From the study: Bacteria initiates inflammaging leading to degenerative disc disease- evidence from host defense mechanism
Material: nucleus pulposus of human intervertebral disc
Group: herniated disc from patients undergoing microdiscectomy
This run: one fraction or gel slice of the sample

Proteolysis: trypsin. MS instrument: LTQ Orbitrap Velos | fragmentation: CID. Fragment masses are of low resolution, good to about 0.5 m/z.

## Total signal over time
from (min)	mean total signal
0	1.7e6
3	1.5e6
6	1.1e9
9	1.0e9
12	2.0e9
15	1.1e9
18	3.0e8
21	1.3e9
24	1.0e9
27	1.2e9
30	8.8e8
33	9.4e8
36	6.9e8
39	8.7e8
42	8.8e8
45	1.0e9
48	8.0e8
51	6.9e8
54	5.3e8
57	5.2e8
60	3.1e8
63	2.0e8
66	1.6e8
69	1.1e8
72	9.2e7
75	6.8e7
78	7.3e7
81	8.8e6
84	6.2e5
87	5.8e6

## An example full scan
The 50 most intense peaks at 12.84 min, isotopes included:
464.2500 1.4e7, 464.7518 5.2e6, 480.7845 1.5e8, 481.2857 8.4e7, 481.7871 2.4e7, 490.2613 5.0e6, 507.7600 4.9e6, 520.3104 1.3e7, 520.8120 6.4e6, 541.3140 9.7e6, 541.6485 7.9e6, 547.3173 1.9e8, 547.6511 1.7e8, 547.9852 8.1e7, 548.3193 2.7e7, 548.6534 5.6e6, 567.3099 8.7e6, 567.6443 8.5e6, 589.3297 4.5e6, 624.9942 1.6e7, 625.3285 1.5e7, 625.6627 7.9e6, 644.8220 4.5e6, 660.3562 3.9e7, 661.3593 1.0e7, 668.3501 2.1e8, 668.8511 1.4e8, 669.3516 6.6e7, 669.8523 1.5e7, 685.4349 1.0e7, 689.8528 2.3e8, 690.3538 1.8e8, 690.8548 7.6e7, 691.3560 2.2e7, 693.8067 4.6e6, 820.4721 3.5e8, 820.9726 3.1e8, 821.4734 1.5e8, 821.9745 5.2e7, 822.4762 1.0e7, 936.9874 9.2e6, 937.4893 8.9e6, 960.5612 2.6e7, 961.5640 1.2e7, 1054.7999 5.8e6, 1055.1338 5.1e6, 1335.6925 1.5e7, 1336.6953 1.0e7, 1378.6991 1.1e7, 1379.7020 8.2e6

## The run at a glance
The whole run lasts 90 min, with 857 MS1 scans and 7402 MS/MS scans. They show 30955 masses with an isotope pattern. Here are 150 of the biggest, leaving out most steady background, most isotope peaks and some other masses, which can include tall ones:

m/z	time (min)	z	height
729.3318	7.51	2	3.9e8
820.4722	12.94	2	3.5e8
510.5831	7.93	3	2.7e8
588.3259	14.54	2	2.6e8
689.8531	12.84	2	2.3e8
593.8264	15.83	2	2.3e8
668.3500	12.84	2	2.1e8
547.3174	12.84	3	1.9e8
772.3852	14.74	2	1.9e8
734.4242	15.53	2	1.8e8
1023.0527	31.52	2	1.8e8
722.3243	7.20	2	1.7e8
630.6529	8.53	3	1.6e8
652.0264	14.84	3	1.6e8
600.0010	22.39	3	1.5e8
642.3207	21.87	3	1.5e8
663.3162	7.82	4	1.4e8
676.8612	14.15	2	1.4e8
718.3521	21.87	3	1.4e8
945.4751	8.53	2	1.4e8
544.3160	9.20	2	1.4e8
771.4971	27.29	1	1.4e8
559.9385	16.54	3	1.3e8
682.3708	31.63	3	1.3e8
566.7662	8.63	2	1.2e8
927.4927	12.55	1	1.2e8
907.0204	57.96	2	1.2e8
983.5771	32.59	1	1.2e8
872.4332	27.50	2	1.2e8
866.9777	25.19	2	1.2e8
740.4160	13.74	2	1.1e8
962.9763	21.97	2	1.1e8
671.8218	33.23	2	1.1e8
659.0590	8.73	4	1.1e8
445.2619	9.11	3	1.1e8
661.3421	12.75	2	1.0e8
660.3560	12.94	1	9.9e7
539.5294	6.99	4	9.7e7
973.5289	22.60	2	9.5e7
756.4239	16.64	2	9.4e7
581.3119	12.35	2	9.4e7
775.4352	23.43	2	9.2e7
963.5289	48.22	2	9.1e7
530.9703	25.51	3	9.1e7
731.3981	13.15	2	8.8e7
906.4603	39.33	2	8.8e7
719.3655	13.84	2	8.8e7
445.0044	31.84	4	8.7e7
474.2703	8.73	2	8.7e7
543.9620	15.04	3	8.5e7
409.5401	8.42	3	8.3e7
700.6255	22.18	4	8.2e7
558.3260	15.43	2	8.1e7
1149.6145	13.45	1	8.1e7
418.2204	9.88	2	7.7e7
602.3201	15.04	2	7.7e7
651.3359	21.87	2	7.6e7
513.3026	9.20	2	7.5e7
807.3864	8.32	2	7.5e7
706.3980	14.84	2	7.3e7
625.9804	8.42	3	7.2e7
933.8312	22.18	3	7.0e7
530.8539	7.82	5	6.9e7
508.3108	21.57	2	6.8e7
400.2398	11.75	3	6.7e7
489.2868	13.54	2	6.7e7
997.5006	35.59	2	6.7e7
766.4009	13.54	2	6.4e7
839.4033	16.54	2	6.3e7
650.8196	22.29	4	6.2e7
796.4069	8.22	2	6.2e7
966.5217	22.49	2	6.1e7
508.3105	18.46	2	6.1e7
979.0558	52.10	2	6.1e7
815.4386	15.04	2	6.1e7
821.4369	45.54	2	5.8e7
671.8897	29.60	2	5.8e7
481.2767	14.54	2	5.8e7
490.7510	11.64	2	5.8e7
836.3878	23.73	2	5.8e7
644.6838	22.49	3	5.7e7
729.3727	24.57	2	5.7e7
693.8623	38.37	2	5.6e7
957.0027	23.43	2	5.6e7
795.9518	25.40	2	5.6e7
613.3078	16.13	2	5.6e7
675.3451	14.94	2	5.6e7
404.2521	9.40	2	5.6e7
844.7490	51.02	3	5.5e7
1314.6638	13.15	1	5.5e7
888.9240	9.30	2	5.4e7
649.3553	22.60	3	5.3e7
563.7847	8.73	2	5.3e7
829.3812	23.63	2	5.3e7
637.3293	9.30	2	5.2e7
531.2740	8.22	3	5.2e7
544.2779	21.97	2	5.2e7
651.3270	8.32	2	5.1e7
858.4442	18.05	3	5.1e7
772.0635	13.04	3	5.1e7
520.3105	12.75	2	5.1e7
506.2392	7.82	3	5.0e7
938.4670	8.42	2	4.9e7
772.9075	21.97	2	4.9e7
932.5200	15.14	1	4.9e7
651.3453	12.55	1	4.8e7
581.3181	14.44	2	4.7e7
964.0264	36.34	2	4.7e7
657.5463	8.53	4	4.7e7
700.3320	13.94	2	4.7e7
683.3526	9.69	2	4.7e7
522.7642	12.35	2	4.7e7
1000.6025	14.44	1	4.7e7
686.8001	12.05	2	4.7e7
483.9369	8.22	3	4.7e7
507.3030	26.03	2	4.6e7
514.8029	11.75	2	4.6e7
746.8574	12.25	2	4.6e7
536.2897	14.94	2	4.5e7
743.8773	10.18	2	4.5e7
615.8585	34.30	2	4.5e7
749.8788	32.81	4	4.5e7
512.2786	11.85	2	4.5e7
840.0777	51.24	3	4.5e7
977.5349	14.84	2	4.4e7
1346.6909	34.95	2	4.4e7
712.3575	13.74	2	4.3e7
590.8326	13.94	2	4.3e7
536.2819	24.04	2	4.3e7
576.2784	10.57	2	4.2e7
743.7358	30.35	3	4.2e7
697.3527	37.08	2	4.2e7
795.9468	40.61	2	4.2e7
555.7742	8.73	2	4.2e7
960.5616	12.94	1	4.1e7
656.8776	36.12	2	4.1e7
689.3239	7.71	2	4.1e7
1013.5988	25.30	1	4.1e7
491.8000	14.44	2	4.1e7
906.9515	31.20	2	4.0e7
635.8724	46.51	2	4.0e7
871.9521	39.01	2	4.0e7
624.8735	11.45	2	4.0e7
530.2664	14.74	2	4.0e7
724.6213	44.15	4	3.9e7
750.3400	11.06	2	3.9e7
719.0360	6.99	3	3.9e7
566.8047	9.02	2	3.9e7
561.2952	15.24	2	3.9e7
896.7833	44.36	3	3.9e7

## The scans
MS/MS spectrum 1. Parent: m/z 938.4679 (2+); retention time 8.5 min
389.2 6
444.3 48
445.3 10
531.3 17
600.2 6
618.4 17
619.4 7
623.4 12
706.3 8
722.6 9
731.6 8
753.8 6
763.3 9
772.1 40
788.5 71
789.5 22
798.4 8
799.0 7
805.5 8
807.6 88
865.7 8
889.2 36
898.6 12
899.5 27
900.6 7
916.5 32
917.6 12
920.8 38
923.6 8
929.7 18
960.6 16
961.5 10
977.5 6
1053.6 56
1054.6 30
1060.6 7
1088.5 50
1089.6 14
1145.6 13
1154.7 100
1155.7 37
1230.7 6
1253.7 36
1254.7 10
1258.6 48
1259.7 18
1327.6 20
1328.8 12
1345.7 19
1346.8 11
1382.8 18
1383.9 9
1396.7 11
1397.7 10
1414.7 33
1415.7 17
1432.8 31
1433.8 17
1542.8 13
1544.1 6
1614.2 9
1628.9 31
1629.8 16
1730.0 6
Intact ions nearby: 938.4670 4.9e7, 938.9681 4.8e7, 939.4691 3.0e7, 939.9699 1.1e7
Annotated peaks: y4 (444.3), y5 +S (531.3), y6 +S (618.4), y7 +L (731.6), y8 +G (788.5), y9 +Q (916.5), y10 +H (1053.6), y11 +T (1154.7), y12 +V (1253.7), y13 +E (1382.8), y14 +C[+57.0215] (1542.8), y14^2 (772.1), y15^2 +A (807.6), y16^2 +Y (889.2), b5 (623.4), b8 +VTH (960.6), b9 +Q (1088.5), b10 +G (1145.6), b11 +L (1258.6), b12 +S (1345.7), b13 +S (1432.8), b15 +PV (1628.9), b16 +T (1730.0), b16^2 (865.7), y9-H2O (898.6), y9-NH3 (899.5), b7-H2O (805.5), b12-H2O (1327.6), b13-H2O (1414.7), a9 (1060.6), a11 (1230.7), precursor-H2O^2 (929.7), y4 iso1 (445.3), y6 iso1 (619.4), y8 iso1 (789.5), y9-NH3 iso1 (900.6), y9 iso1 (917.6), b8 iso1 (961.5), y10 iso1 (1054.6), b9 iso1 (1089.6), y11 iso1 (1155.7), y12 iso1 (1254.7), b11 iso1 (1259.7), b12-H2O iso1 (1328.8), b12 iso1 (1346.8), y13 iso1 (1383.9), b13 iso1 (1433.8), b15 iso1 (1629.8)
Proposed sequence: VYAC[+57.0215]EVTHQGLSSPVTK (almost certain)
From: Immunoglobulin kappa light chain (P0DOX7) (or a close relative)

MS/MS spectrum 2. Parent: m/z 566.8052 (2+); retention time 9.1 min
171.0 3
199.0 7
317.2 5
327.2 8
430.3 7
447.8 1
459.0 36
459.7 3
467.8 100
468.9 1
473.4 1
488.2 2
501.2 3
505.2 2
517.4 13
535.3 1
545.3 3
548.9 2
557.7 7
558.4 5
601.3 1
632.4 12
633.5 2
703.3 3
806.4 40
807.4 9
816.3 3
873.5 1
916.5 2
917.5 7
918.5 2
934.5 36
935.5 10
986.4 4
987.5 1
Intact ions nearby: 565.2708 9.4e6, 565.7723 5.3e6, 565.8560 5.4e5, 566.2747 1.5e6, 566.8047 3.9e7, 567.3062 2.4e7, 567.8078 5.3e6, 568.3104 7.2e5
Annotated peaks: y3 +GLK (317.2), y4 +L (430.3), y5 +D (545.3), y6 +S (632.4), y7 +C[+71.0371] (806.4), y8 +Q (934.5), y8^2 (467.8), y9^2 +V (517.4), b2 +VV (199.0), b3 +Q (327.2), b4 +C[+71.0371] (501.2), b6 +SD (703.3), b7 +L (816.3), b9 +GL (986.4), y8-NH3 (917.5), y8-H2O^2 (459.0), a2 (171.0), precursor-H2O^2 (557.7), y6 iso1 (633.5), y7 iso1 (807.4), y8-NH3 iso1 (918.5), y8 iso1 (935.5), b9 iso1 (987.5)
Proposed sequence: VVQC[+71.0371]SDLGLK (highly likely)
From: Biglycan (BGN, P21810)

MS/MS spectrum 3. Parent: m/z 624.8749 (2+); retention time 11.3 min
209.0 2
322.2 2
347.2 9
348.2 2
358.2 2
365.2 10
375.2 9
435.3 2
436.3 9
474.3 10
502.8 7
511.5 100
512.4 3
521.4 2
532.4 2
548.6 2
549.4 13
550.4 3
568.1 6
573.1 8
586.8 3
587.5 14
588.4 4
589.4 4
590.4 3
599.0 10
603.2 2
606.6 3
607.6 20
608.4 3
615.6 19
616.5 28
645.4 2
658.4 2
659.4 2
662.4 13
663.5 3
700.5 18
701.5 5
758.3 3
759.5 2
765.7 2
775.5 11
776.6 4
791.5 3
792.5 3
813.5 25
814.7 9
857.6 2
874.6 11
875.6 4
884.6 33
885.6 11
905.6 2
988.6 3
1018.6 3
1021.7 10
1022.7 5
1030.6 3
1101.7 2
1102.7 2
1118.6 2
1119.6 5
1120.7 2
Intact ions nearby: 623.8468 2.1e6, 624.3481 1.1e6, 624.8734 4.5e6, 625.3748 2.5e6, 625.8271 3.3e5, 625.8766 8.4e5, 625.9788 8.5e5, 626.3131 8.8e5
Annotated peaks: y3 +NNK (375.2), y4 +V (474.3), y5 +L (587.5), y6 +I (700.5), y7 +L (813.5), y8 +A (884.6), y9 +H (1021.7), y9^2 (511.5), b3 +NLH (365.2), b4 +A (436.3), b5 +L (549.4), b6 +I (662.4), b7 +L (775.5), b8 +V (874.6), b9 +N (988.6), y3-NH3 (358.2), b3-H2O (347.2), b5-NH3 (532.4), b6-NH3 (645.4), b8-NH3 (857.6), a5 (521.4), b5 iso1 (550.4), y5 iso1 (588.4), b6 iso1 (663.5), y6 iso1 (701.5), b7 iso1 (776.6), y7 iso1 (814.7), b8 iso1 (875.6), y8 iso1 (885.6), y9 iso1 (1022.7)
Proposed sequence: NLHALILVNNK (almost certain)
From: Decorin (DCN, P07585)

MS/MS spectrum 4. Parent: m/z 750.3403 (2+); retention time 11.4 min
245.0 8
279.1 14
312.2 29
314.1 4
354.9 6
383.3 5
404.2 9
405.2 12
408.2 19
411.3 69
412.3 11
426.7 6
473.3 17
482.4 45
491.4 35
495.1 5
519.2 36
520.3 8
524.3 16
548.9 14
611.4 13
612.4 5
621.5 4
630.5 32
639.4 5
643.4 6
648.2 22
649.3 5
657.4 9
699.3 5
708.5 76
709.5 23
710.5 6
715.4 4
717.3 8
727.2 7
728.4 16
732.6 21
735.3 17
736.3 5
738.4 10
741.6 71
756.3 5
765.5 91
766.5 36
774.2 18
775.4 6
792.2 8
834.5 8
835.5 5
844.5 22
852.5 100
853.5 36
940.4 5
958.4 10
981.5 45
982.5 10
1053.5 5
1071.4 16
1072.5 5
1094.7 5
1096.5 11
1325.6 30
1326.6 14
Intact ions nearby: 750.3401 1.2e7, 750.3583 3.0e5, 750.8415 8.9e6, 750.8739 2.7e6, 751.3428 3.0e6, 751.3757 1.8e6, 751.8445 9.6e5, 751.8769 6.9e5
Annotated peaks: y2 +HR (312.2), y3 +V (411.3), y4 +I (524.3), y5 +S (611.4), y6 +P (708.5), y6^2 (354.9), y7 +G (765.5), y7^2 (383.3), y8 +S (852.5), y8^2 (426.7), y9 +E (981.5), y9^2 (491.4), y10 +D (1096.5), y10^2 (548.9), y11^2 +Y (630.5), b3 +[-17.0265]-QEY (404.2), b4 +D (519.2), b5 +E (648.2), b6 +S (735.3), b7 +G (792.2), b12 (1325.6), y8-H2O (834.5), y9-H2O^2 (482.4), b6-H2O (717.3), b7-H2O (774.2), b9-H2O (958.4), b10-H2O (1071.4), precursor-H2O^2 (741.6), y3 iso1 (412.3), b4 iso1 (520.3), y5 iso1 (612.4), b5 iso1 (649.3), y6 iso1 (709.5), b6 iso1 (736.3), y7 iso1 (766.5), y8 iso1 (853.5), y9 iso1 (982.5), b12 iso1 (1326.6)
Proposed sequence: [-17.0265]-QEYDESGPSIVHR (almost certain)
From: Actin, cytoplasmic 2 (ACTG1, P63261) (or a close relative)

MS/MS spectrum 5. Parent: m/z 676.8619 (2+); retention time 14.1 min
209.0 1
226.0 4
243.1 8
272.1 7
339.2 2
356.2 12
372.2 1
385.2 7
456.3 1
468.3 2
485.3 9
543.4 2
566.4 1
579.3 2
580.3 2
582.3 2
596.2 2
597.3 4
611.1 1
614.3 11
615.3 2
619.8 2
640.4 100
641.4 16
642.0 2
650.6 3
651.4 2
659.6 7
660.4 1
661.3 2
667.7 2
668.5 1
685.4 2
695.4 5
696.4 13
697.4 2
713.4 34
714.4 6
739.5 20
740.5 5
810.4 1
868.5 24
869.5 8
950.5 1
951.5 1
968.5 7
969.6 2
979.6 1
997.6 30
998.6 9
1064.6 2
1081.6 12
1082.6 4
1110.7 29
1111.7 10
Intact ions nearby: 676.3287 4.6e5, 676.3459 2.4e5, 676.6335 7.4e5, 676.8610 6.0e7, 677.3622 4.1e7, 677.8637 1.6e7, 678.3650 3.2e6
Annotated peaks: y2 +PR (272.1), y3 +L (385.2), y4 +A (456.3), y5 +S (543.4), y6 +P (640.4), y7 +V (739.5), y8 +E (868.5), y9 +E (997.6), y10 +L (1110.7), y11^2 +Q (619.8), b2 +NQ (243.1), b3 +L (356.2), b4 +E (485.3), b5 +E (614.3), b6 +V (713.4), b7 +P (810.4), b9 +SA (968.5), b10 +L (1081.6), b2-NH3 (226.0), b3-NH3 (339.2), b4-NH3 (468.3), b5-H2O (596.2), b5-NH3 (597.3), b6-H2O (695.4), b6-NH3 (696.4), b10-NH3 (1064.6), a6 (685.4), b5 iso1 (615.3), y6 iso1 (641.4), b6-NH3 iso1 (697.4), b6 iso1 (714.4), y7 iso1 (740.5), b9 iso1 (969.6), y9 iso1 (998.6), b10 iso1 (1082.6), y10 iso1 (1111.7)
Proposed sequence: NQLEEVPSALPR (almost certain)
From: Prolargin (PRELP, P51888)

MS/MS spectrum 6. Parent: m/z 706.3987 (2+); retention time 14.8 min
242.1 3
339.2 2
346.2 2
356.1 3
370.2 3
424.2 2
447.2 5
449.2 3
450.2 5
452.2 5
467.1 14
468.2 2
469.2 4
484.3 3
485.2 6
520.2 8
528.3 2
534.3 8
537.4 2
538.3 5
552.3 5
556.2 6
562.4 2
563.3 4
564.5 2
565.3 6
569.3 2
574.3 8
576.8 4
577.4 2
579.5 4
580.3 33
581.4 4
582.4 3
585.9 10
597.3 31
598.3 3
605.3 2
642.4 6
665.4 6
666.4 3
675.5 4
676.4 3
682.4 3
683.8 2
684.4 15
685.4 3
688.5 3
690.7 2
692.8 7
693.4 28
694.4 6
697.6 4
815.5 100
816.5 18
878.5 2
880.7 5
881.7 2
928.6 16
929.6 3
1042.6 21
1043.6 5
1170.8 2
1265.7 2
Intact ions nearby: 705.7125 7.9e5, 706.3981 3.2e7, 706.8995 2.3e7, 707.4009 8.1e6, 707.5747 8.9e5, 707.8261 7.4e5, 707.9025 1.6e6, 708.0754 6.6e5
Annotated peaks: y4 (346.2), y5 +T (447.2), y6 +S (534.3), y7 +A (605.3), y9 +IP (815.5), y10 +I (928.6), y11 +N (1042.6), y12^2 +Q (585.9), y13^2 +L (642.4), b3 +GAL (242.1), b4 +Q (370.2), b5 +N (484.3), b6 +I (597.3), b9 +IPA (878.5), y8-H2O (684.4), b5-NH3 (467.1), b6-NH3 (580.3), b7-NH3 (693.4), a6 (569.3), a7 (682.4), precursor-H2O^2 (697.6), b5-NH3 iso1 (468.2), b6-NH3 iso1 (581.4), b6 iso1 (598.3), b7-NH3 iso1 (694.4), y9 iso1 (816.5), y10 iso1 (929.6), y11 iso1 (1043.6)
Proposed sequence: GALQNIIPASTGAAK (almost certain)
From: Glyceraldehyde-3-phosphate dehydrogenase (GAPDH, P04406)

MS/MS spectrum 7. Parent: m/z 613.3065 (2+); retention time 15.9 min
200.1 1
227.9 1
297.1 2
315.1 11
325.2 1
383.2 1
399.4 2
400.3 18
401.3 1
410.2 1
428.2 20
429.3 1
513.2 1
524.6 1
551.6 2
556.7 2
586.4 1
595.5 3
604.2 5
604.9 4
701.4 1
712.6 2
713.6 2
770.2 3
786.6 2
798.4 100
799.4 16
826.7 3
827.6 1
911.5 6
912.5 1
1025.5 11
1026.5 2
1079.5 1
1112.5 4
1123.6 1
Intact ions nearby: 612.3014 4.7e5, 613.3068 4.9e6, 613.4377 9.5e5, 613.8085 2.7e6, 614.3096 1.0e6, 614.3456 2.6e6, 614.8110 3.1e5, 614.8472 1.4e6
Annotated peaks: y6 (798.4), y7 +I (911.5), y8 +N (1025.5), y9 +S (1112.5), b3 +ISN (315.1), b4 +I (428.2), b9 (1079.5), b3-H2O (297.1), a4 (400.3), precursor-H2O^2 (604.2), b4 iso1 (429.3), y6 iso1 (799.4), y7 iso1 (912.5), y8 iso1 (1026.5)
Proposed sequence: ISNIPDEYFK (almost certain)
From: Lumican (LUM, P51884)

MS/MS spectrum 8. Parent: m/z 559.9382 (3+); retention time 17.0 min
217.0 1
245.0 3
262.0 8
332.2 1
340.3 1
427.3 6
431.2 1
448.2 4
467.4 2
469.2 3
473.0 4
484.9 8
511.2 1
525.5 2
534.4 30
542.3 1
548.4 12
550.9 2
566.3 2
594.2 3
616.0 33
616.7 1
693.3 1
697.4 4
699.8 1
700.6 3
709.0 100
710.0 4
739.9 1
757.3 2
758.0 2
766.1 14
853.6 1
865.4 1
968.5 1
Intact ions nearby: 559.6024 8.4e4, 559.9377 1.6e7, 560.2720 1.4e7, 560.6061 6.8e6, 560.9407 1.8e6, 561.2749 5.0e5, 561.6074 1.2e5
Annotated peaks: y4 (469.2), y6 +EV (697.4), y8 +GV (853.6), y8^2 (427.3), y9 +D (968.5), y9^2 (484.9), y10^2 +V (534.4), y11^2 +Y (616.0), y12^2 +W (709.0), y12^3 (473.0), y13^2 +N (766.1), b2 +FN (262.0), b3 +W (448.2), b2-NH3 (245.0), b4-NH3 (594.2)
Proposed sequence: FNWYVDGVEVHNAK (almost certain)
From: Immunoglobulin gamma-1 heavy chain (P0DOX5) (or a close relative)

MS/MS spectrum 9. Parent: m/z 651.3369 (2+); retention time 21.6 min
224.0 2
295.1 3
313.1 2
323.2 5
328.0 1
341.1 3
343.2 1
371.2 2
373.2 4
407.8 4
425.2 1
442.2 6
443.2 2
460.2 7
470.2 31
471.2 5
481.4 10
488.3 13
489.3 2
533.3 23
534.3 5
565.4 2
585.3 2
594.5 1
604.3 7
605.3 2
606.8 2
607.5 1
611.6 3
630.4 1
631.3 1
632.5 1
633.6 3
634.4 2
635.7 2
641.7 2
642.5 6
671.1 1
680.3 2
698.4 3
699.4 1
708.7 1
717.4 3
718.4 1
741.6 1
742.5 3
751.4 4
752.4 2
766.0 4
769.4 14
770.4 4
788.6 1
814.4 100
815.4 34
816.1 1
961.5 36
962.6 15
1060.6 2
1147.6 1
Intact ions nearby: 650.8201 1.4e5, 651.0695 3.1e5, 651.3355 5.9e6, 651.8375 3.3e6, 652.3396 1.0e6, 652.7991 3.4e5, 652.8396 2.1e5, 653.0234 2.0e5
Annotated peaks: y4 (533.3), y5 +A (604.3), y6 +L (717.4), y7 +P (814.4), y7^2 (407.8), y8 +F (961.5), y8^2 (481.4), y9 +V (1060.6), b4 (341.1), b5 +F (488.3), b6 +P (585.3), b7 +L (698.4), b8 +A (769.4), b3-H2O (224.0), b4-H2O (323.2), b5-H2O (470.2), b7-H2O (680.3), b8-H2O (751.4), a4 (313.1), a5 (460.2), precursor-H2O^2 (642.5), b5 iso1 (489.3), y4 iso1 (534.3), y5 iso1 (605.3), y6 iso1 (718.4), b8-H2O iso1 (752.4), b8 iso1 (770.4), y7 iso1 (815.4), y8 iso1 (962.6)
Proposed sequence: GPSVFPLAPC[+71.0371]SR (more likely than not)
From: Immunoglobulin heavy constant gamma 3 (IGHG3, P01860) (or a close relative), if the peptide is right

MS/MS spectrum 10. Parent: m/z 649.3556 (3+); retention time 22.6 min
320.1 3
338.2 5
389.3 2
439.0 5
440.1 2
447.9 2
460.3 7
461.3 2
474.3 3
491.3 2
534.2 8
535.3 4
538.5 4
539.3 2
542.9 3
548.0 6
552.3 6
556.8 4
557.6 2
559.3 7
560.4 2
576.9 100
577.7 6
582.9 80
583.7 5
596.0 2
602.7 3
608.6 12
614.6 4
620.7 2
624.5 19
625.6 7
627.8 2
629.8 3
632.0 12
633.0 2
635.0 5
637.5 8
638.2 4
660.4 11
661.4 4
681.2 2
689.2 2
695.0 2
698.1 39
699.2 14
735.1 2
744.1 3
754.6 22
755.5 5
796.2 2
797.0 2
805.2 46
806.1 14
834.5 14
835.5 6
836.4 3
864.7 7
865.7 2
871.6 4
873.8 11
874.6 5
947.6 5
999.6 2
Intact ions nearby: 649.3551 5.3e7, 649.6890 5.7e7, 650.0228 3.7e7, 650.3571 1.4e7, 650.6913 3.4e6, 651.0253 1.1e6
Annotated peaks: y3 +TLR (389.3), y4 +A (460.3), y5 +V (559.3), y6 +T (660.4), y7 +C[+71.0371] (834.5), y8 +L (947.6), y8^2 (474.3), y11^2 +GDK (624.5), y12^2 +F (698.1), y13^2 +L (754.6), y14^2 +T (805.2), y15^2 +H (873.8), y15^3 (582.9), b3 +SLH (338.2), b5 +TL (552.3), b8 +FGD (871.6), b9 +K (999.6), b10^2 +L (556.8), b13^2 +C[+71.0371]TV (744.1), b3-H2O (320.1), y4 iso1 (461.3), y5 iso1 (560.4), y6 iso1 (661.4), y7 iso1 (835.5)
Proposed sequence: SLHTLFGDKLC[+71.0371]TVATLR (more likely than not)
From: Albumin (ALB, P02768), if the peptide is right

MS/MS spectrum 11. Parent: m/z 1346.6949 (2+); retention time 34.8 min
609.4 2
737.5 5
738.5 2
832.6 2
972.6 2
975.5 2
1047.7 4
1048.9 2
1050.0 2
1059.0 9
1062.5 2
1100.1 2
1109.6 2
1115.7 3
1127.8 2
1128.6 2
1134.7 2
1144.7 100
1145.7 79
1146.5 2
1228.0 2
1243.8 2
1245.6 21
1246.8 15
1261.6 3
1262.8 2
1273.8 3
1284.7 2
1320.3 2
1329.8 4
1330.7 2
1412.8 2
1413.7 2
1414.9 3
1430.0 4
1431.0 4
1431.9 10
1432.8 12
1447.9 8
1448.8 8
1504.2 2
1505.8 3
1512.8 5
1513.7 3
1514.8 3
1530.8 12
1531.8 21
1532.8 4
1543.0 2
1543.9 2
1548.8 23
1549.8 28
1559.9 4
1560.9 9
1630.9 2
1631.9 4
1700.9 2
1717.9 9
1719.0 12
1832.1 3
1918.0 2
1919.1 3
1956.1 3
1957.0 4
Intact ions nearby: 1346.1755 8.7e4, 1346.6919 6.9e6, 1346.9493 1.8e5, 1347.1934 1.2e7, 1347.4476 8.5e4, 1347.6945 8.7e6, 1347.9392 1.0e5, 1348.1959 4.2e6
Annotated peaks: y5 (609.4), y6 +Q (737.5), y9 +PNV (1047.7), y10 +P (1144.7), y11 +T (1245.6), y12 +W (1431.9), y13 +Q (1559.9), y15 +SA (1717.9), y17 +SL (1918.0), y19^2 +PT (1059.0), b12 (1261.6), b13 +W (1447.9), b14 +T (1548.8), b18 (1956.1), y10-NH3 (1127.8), y12-H2O (1413.7), y12-NH3 (1414.9), y15-NH3 (1700.9), b11-H2O (1115.7), b14-H2O (1530.8), b14-NH3 (1531.8), y6 iso1 (738.5), y9 iso1 (1048.9), y10-NH3 iso1 (1128.6), y10 iso1 (1145.7), y11 iso1 (1246.8), b12 iso1 (1262.8), b13 iso1 (1448.8), b14-NH3 iso1 (1532.8), b14 iso1 (1549.8), y17 iso1 (1919.1), b18 iso1 (1957.0)
Proposed sequence: FTQVTPTSLSAQWTPPNVQLTGYR (highly likely)
From: Fibronectin (FN1, P02751)

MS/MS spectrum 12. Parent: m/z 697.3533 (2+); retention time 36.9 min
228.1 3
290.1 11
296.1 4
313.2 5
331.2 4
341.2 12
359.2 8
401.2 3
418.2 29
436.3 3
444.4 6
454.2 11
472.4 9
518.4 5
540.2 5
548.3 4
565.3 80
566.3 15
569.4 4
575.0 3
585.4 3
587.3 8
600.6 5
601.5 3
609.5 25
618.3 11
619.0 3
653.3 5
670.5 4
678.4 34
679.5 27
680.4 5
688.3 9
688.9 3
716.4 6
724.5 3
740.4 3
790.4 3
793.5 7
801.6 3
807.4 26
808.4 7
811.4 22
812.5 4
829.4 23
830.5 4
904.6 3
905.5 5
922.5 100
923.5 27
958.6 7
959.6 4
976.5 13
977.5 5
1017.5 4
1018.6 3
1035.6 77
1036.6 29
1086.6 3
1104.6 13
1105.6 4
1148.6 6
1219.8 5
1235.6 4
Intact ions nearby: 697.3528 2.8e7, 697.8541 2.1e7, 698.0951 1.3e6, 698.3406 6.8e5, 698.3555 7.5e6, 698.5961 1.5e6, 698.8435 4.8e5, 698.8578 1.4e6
Annotated peaks: y2 +DR (290.1), y3 +Q (418.2), y4 +F (565.3), y5 +L (678.4), y6 +E (807.4), y7 +D (922.5), y8 +I (1035.6), y8^2 (518.4), y9 +I (1148.6), y10 +S (1235.6), y10^2 (618.3), b4 (359.2), b5 +I (472.4), b6 +D (587.3), b7 +E (716.4), b8 +L (829.4), b9 +F (976.5), b10 +Q (1104.6), b11 +D (1219.8), y3-NH3 (401.2), y4-NH3 (548.3), y6-NH3 (790.4), y7-NH3 (905.5), y8-H2O (1017.5), y10-H2O^2 (609.5), b3-H2O (228.1), b4-H2O (341.2), b5-H2O (454.2), b6-H2O (569.4), b8-H2O (811.4), b9-H2O (958.6), b10-H2O (1086.6), a4 (331.2), a5 (444.4), a8 (801.6), precursor-H2O^2 (688.3), y4 iso1 (566.3), y6 iso1 (808.4), b8-H2O iso1 (812.5), b8 iso1 (830.5), y7 iso1 (923.5), b9-H2O iso1 (959.6), b9 iso1 (977.5), y8 iso1 (1036.6), b10 iso1 (1105.6)
Proposed sequence: ASSIIDELFQDR (almost certain)
From: Clusterin (CLU, P10909)

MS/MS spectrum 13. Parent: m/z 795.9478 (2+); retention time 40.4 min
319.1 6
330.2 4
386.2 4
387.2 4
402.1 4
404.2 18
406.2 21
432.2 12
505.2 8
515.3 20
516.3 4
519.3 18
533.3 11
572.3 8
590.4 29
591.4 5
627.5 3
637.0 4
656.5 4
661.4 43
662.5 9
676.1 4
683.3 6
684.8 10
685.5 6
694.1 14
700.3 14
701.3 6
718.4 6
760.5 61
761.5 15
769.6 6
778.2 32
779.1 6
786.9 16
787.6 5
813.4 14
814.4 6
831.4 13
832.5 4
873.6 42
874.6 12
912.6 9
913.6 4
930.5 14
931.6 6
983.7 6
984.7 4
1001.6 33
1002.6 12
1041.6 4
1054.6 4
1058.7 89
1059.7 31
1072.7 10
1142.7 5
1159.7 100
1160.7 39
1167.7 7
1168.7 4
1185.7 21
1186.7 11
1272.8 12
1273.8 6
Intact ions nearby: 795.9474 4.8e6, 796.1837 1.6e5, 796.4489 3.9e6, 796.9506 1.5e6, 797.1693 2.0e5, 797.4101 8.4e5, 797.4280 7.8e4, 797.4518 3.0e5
Annotated peaks: y4 (406.2), y5 +L (519.3), y7 +AA (661.4), y8 +V (760.5), y9 +I (873.6), y10 +Q (1001.6), y11 +G (1058.7), y12 +T (1159.7), y13^2 +L (637.0), y15^2 +GG (694.1), b5 (432.2), b6 +T (533.3), b8 +GQ (718.4), b9 +I (831.4), b10 +V (930.5), b12 +AA (1072.7), b13 +L (1185.7), y11-NH3 (1041.6), y12-NH3 (1142.7), b6-H2O (515.3), b8-H2O (700.3), b9-H2O (813.4), b10-H2O (912.6), b12-H2O (1054.6), b13-H2O (1167.7), a5 (404.2), a6 (505.2), y6 or b7 (590.4), y13 or b14 (1272.8), precursor-H2O^2 (786.9), y7 iso1 (662.5), y8 iso1 (761.5), b9 iso1 (832.5), y9 iso1 (874.6), b10 iso1 (931.6), y10 iso1 (1002.6), y11 iso1 (1059.7), y12 iso1 (1160.7), b13 iso1 (1186.7)
Proposed sequence: GFGGLTGQIVAALSTAK (almost certain)
From: Proteoglycan 4 (PRG4, Q92954)

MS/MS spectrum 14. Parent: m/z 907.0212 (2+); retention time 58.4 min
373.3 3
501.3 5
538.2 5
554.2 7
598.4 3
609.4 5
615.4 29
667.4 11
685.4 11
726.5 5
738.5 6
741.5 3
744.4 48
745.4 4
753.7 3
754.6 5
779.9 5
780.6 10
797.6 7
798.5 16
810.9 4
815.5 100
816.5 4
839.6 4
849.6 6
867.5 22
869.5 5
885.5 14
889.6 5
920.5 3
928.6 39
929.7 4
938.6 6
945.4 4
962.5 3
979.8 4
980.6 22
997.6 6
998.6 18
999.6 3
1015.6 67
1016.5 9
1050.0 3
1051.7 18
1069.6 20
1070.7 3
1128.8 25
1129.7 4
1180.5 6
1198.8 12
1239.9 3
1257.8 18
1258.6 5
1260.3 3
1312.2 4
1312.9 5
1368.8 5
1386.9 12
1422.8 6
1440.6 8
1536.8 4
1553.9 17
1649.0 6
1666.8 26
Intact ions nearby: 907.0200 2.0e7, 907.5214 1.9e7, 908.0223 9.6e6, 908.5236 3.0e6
Annotated peaks: y3 +LLK (373.3), y4 +Q (501.3), y5 +N (615.4), y6 +E (744.4), y7 +A (815.5), y8 +L (928.6), y9 +S (1015.6), y10 +L (1128.8), y11 +E (1257.8), y12 +E (1386.9), b6 (685.4), b7 +L (798.5), b8 +S (885.5), b9 +L (998.6), b10 +A (1069.6), b11 +E (1198.8), b14 +NQL (1553.9), b15 +L (1666.8), y5-NH3 (598.4), y6-H2O (726.5), y9-H2O (997.6), y12-H2O (1368.8), y13-H2O^2 (741.5), b6-H2O (667.4), b8-H2O (867.5), b9-H2O (980.6), b10-H2O (1051.7), b13-H2O (1422.8), b14-NH3 (1536.8), b15-H2O (1649.0), y6 iso1 (745.4), y7 iso1 (816.5), y8 iso1 (929.7), b9 iso1 (999.6), y9 iso1 (1016.5), b10 iso1 (1070.7), y10 iso1 (1129.7), y11 iso1 (1258.6)
Proposed sequence: LSLLEELSLAENQLLK (almost certain)
From: Mimecan (OGN, P20774)

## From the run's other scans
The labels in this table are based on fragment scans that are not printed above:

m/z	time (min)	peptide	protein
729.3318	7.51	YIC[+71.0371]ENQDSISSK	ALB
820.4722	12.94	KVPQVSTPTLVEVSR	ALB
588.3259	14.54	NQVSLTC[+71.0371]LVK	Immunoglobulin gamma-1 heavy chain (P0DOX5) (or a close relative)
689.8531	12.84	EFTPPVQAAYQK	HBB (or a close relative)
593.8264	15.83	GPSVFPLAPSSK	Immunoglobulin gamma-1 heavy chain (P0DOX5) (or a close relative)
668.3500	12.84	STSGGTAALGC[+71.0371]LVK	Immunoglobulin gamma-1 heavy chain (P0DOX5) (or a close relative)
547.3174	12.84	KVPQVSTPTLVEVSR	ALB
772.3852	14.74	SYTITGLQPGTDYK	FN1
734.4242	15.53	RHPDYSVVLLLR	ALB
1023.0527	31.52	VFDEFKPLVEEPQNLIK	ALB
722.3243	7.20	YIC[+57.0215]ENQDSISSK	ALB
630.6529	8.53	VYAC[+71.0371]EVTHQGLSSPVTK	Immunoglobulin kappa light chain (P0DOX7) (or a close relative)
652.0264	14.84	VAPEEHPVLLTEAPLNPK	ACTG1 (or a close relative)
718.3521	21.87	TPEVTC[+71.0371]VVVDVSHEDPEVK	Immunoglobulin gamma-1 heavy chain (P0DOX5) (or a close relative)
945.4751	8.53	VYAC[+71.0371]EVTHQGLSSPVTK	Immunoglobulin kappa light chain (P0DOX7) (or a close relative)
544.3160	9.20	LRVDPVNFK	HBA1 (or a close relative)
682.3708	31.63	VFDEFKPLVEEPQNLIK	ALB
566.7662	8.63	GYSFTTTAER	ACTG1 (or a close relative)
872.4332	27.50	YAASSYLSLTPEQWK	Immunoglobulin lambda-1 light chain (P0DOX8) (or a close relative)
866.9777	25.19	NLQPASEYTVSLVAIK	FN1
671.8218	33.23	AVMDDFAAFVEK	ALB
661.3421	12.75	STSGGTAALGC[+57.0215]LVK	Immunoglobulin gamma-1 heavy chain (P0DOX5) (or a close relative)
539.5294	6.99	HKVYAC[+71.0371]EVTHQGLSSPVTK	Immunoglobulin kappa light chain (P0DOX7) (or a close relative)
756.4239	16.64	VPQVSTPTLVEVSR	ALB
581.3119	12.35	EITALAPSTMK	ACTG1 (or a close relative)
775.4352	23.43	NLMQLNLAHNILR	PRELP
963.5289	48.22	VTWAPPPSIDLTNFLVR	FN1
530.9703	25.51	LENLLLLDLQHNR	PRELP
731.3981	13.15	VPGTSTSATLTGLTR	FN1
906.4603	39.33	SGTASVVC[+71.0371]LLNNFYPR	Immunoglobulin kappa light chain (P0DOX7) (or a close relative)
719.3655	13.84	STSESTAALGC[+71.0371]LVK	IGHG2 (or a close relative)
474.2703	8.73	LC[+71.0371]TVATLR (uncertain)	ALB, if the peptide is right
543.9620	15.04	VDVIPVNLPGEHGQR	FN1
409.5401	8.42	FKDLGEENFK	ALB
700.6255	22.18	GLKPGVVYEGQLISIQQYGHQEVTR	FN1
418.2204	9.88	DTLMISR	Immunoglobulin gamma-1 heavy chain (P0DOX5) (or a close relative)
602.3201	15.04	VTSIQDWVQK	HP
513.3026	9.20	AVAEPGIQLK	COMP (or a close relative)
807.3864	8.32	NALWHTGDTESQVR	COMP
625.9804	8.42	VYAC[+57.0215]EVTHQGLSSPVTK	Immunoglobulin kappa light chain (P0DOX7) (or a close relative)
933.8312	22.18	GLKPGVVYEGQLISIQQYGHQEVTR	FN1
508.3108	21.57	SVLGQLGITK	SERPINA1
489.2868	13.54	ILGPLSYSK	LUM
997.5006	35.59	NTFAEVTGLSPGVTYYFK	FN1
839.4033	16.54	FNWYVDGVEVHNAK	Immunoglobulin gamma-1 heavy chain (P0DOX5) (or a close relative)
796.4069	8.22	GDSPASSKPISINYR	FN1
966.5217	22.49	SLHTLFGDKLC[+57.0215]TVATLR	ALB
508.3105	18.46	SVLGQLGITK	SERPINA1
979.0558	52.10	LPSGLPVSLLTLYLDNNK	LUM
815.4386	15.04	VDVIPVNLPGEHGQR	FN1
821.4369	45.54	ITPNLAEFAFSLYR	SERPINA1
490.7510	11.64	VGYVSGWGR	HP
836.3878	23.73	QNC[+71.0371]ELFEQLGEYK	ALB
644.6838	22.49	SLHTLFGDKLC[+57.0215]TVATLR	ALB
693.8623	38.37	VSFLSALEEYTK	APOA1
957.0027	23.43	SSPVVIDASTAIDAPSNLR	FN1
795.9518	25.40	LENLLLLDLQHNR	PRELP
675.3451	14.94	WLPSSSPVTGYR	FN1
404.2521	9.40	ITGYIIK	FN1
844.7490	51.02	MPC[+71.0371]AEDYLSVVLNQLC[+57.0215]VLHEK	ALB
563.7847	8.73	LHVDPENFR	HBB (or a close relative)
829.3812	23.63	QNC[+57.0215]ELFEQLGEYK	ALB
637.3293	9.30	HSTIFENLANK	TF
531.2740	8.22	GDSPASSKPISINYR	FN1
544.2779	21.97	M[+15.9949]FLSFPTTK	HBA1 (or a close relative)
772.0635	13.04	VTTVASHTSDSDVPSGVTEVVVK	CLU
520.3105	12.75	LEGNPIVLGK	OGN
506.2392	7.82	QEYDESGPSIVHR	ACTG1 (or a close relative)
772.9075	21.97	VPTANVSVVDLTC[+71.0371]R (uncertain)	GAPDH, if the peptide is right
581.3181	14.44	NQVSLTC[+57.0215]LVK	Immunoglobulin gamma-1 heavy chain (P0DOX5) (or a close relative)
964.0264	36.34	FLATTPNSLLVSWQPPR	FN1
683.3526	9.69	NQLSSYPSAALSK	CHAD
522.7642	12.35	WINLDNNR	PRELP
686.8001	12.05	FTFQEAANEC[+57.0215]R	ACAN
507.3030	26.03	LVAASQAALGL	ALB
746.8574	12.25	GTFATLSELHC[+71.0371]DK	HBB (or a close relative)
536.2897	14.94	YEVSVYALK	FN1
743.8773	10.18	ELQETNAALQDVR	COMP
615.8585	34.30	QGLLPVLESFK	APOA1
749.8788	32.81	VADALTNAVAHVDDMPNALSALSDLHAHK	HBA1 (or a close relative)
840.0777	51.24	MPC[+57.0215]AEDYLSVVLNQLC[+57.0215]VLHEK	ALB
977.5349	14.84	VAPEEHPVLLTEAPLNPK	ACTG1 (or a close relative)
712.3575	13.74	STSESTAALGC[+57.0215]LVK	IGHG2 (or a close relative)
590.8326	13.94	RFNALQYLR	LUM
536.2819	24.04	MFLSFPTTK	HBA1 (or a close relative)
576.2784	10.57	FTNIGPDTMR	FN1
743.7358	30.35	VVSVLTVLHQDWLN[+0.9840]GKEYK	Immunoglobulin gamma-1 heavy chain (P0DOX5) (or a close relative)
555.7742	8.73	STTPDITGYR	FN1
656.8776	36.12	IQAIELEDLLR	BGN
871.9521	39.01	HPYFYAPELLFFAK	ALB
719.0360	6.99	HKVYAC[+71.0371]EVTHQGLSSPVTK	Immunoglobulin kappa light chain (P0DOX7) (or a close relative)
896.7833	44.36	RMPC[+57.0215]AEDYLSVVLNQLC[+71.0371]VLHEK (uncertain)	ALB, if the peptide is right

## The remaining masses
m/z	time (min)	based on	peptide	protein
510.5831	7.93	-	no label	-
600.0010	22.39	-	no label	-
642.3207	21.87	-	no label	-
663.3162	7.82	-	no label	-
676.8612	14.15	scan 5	NQLEEVPSALPR	PRELP
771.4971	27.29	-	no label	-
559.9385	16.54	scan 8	FNWYVDGVEVHNAK	Immunoglobulin gamma-1 heavy chain (P0DOX5) (or a close relative)
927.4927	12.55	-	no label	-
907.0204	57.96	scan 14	LSLLEELSLAENQLLK	OGN
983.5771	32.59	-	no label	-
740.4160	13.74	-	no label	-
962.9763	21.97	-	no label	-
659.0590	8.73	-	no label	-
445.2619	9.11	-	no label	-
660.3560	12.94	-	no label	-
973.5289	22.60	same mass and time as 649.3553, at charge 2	SLHTLFGDKLC[+71.0371]TVATLR (uncertain)	ALB, if the peptide is right
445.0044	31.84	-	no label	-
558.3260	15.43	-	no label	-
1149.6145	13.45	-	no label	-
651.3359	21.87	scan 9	GPSVFPLAPC[+71.0371]SR (uncertain)	IGHG3 (or a close relative), if the peptide is right
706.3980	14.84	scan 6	GALQNIIPASTGAAK	GAPDH
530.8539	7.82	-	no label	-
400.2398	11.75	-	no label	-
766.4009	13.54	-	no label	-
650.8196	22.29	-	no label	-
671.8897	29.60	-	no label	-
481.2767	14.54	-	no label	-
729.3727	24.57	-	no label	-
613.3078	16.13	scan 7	ISNIPDEYFK	LUM
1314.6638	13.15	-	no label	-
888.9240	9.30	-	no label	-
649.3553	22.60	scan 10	SLHTLFGDKLC[+71.0371]TVATLR (uncertain)	ALB, if the peptide is right
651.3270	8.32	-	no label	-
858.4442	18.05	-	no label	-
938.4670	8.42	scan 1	VYAC[+57.0215]EVTHQGLSSPVTK	Immunoglobulin kappa light chain (P0DOX7) (or a close relative)
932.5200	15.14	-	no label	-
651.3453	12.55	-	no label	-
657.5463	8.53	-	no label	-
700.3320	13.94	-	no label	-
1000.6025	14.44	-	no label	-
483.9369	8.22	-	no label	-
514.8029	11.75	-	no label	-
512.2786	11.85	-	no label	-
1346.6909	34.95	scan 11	FTQVTPTSLSAQWTPPNVQLTGYR	FN1
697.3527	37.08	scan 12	ASSIIDELFQDR	CLU
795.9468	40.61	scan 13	GFGGLTGQIVAALSTAK	PRG4
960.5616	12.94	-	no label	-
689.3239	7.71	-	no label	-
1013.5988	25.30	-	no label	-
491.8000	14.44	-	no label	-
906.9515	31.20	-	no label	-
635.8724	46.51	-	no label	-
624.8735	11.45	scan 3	NLHALILVNNK	DCN
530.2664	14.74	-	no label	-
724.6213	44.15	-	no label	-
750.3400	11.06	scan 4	[-17.0265]-QEYDESGPSIVHR	ACTG1 (or a close relative)
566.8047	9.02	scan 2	VVQC[+71.0371]SDLGLK	BGN
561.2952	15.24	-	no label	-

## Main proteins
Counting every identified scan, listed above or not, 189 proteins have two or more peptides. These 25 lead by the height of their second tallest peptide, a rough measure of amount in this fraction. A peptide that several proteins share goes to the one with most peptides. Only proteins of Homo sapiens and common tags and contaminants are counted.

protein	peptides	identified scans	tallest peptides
Albumin (ALB, P02768)	47	418	5.2e8 3.9e8 3.5e8
Hemoglobin subunit beta (HBB, P68871)	18	78	4.9e8 2.8e8 2.3e8
Immunoglobulin gamma-1 heavy chain (P0DOX5) (or a close relative)	20	89	2.6e8 2.3e8 2.1e8
Hemoglobin subunit alpha (HBA1, P69905)	10	67	3.0e8 1.8e8 1.4e8
Actin, cytoplasmic 2 (ACTG1, P63261) (or a close relative)	18	84	1.6e8 1.3e8 1.2e8
Fibronectin (FN1, P02751)	79	358	1.9e8 1.2e8 9.1e7
Immunoglobulin kappa light chain (P0DOX7)	11	59	1.4e8 9.7e7 8.8e7
Prolargin (PRELP, P51888)	20	60	1.4e8 9.2e7 9.1e7
Cartilage oligomeric matrix protein (COMP, P49747)	13	156	7.5e7 7.5e7 4.5e7
Lumican (LUM, P51884)	15	38	6.7e7 6.1e7 5.6e7
Haptoglobin (HP, P00738)	12	56	7.7e7 5.8e7 2.0e7
Alpha-1-antitrypsin (SERPINA1, P01009)	16	49	6.8e7 5.8e7 3.1e7
Mimecan (OGN, P20774)	13	40	1.2e8 5.1e7 3.6e7
Glyceraldehyde-3-phosphate dehydrogenase (GAPDH, P04406)	14	39	7.3e7 4.9e7 2.6e7
Apolipoprotein A-I (APOA1, P02647)	21	33	5.6e7 4.5e7 3.6e7
Clusterin (CLU, P10909)	11	20	5.1e7 4.2e7 1.3e7
Decorin (DCN, P07585)	13	31	8.1e7 4.0e7 2.3e7
Biglycan (BGN, P21810)	14	26	4.1e7 3.9e7 2.3e7
Aggrecan core protein (ACAN, P16112)	10	35	4.7e7 3.8e7 2.8e7
Serotransferrin (TF, P02787)	31	56	5.2e7 3.7e7 3.1e7
Vimentin (VIM, P08670)	22	58	3.6e7 3.4e7 2.7e7
Proteoglycan 4 (PRG4, Q92954)	10	20	4.2e7 3.2e7 1.6e7
Chondroadherin (CHAD, O15335)	14	35	4.7e7 2.9e7 2.7e7
Trypsin (P00761, Sus scrofa), a common contaminant	3	3	3.0e7 2.8e7 7.1e5
Immunoglobulin lambda-1 light chain (P0DOX8) (or a close relative)	6	19	1.2e8 2.5e7 5.8e6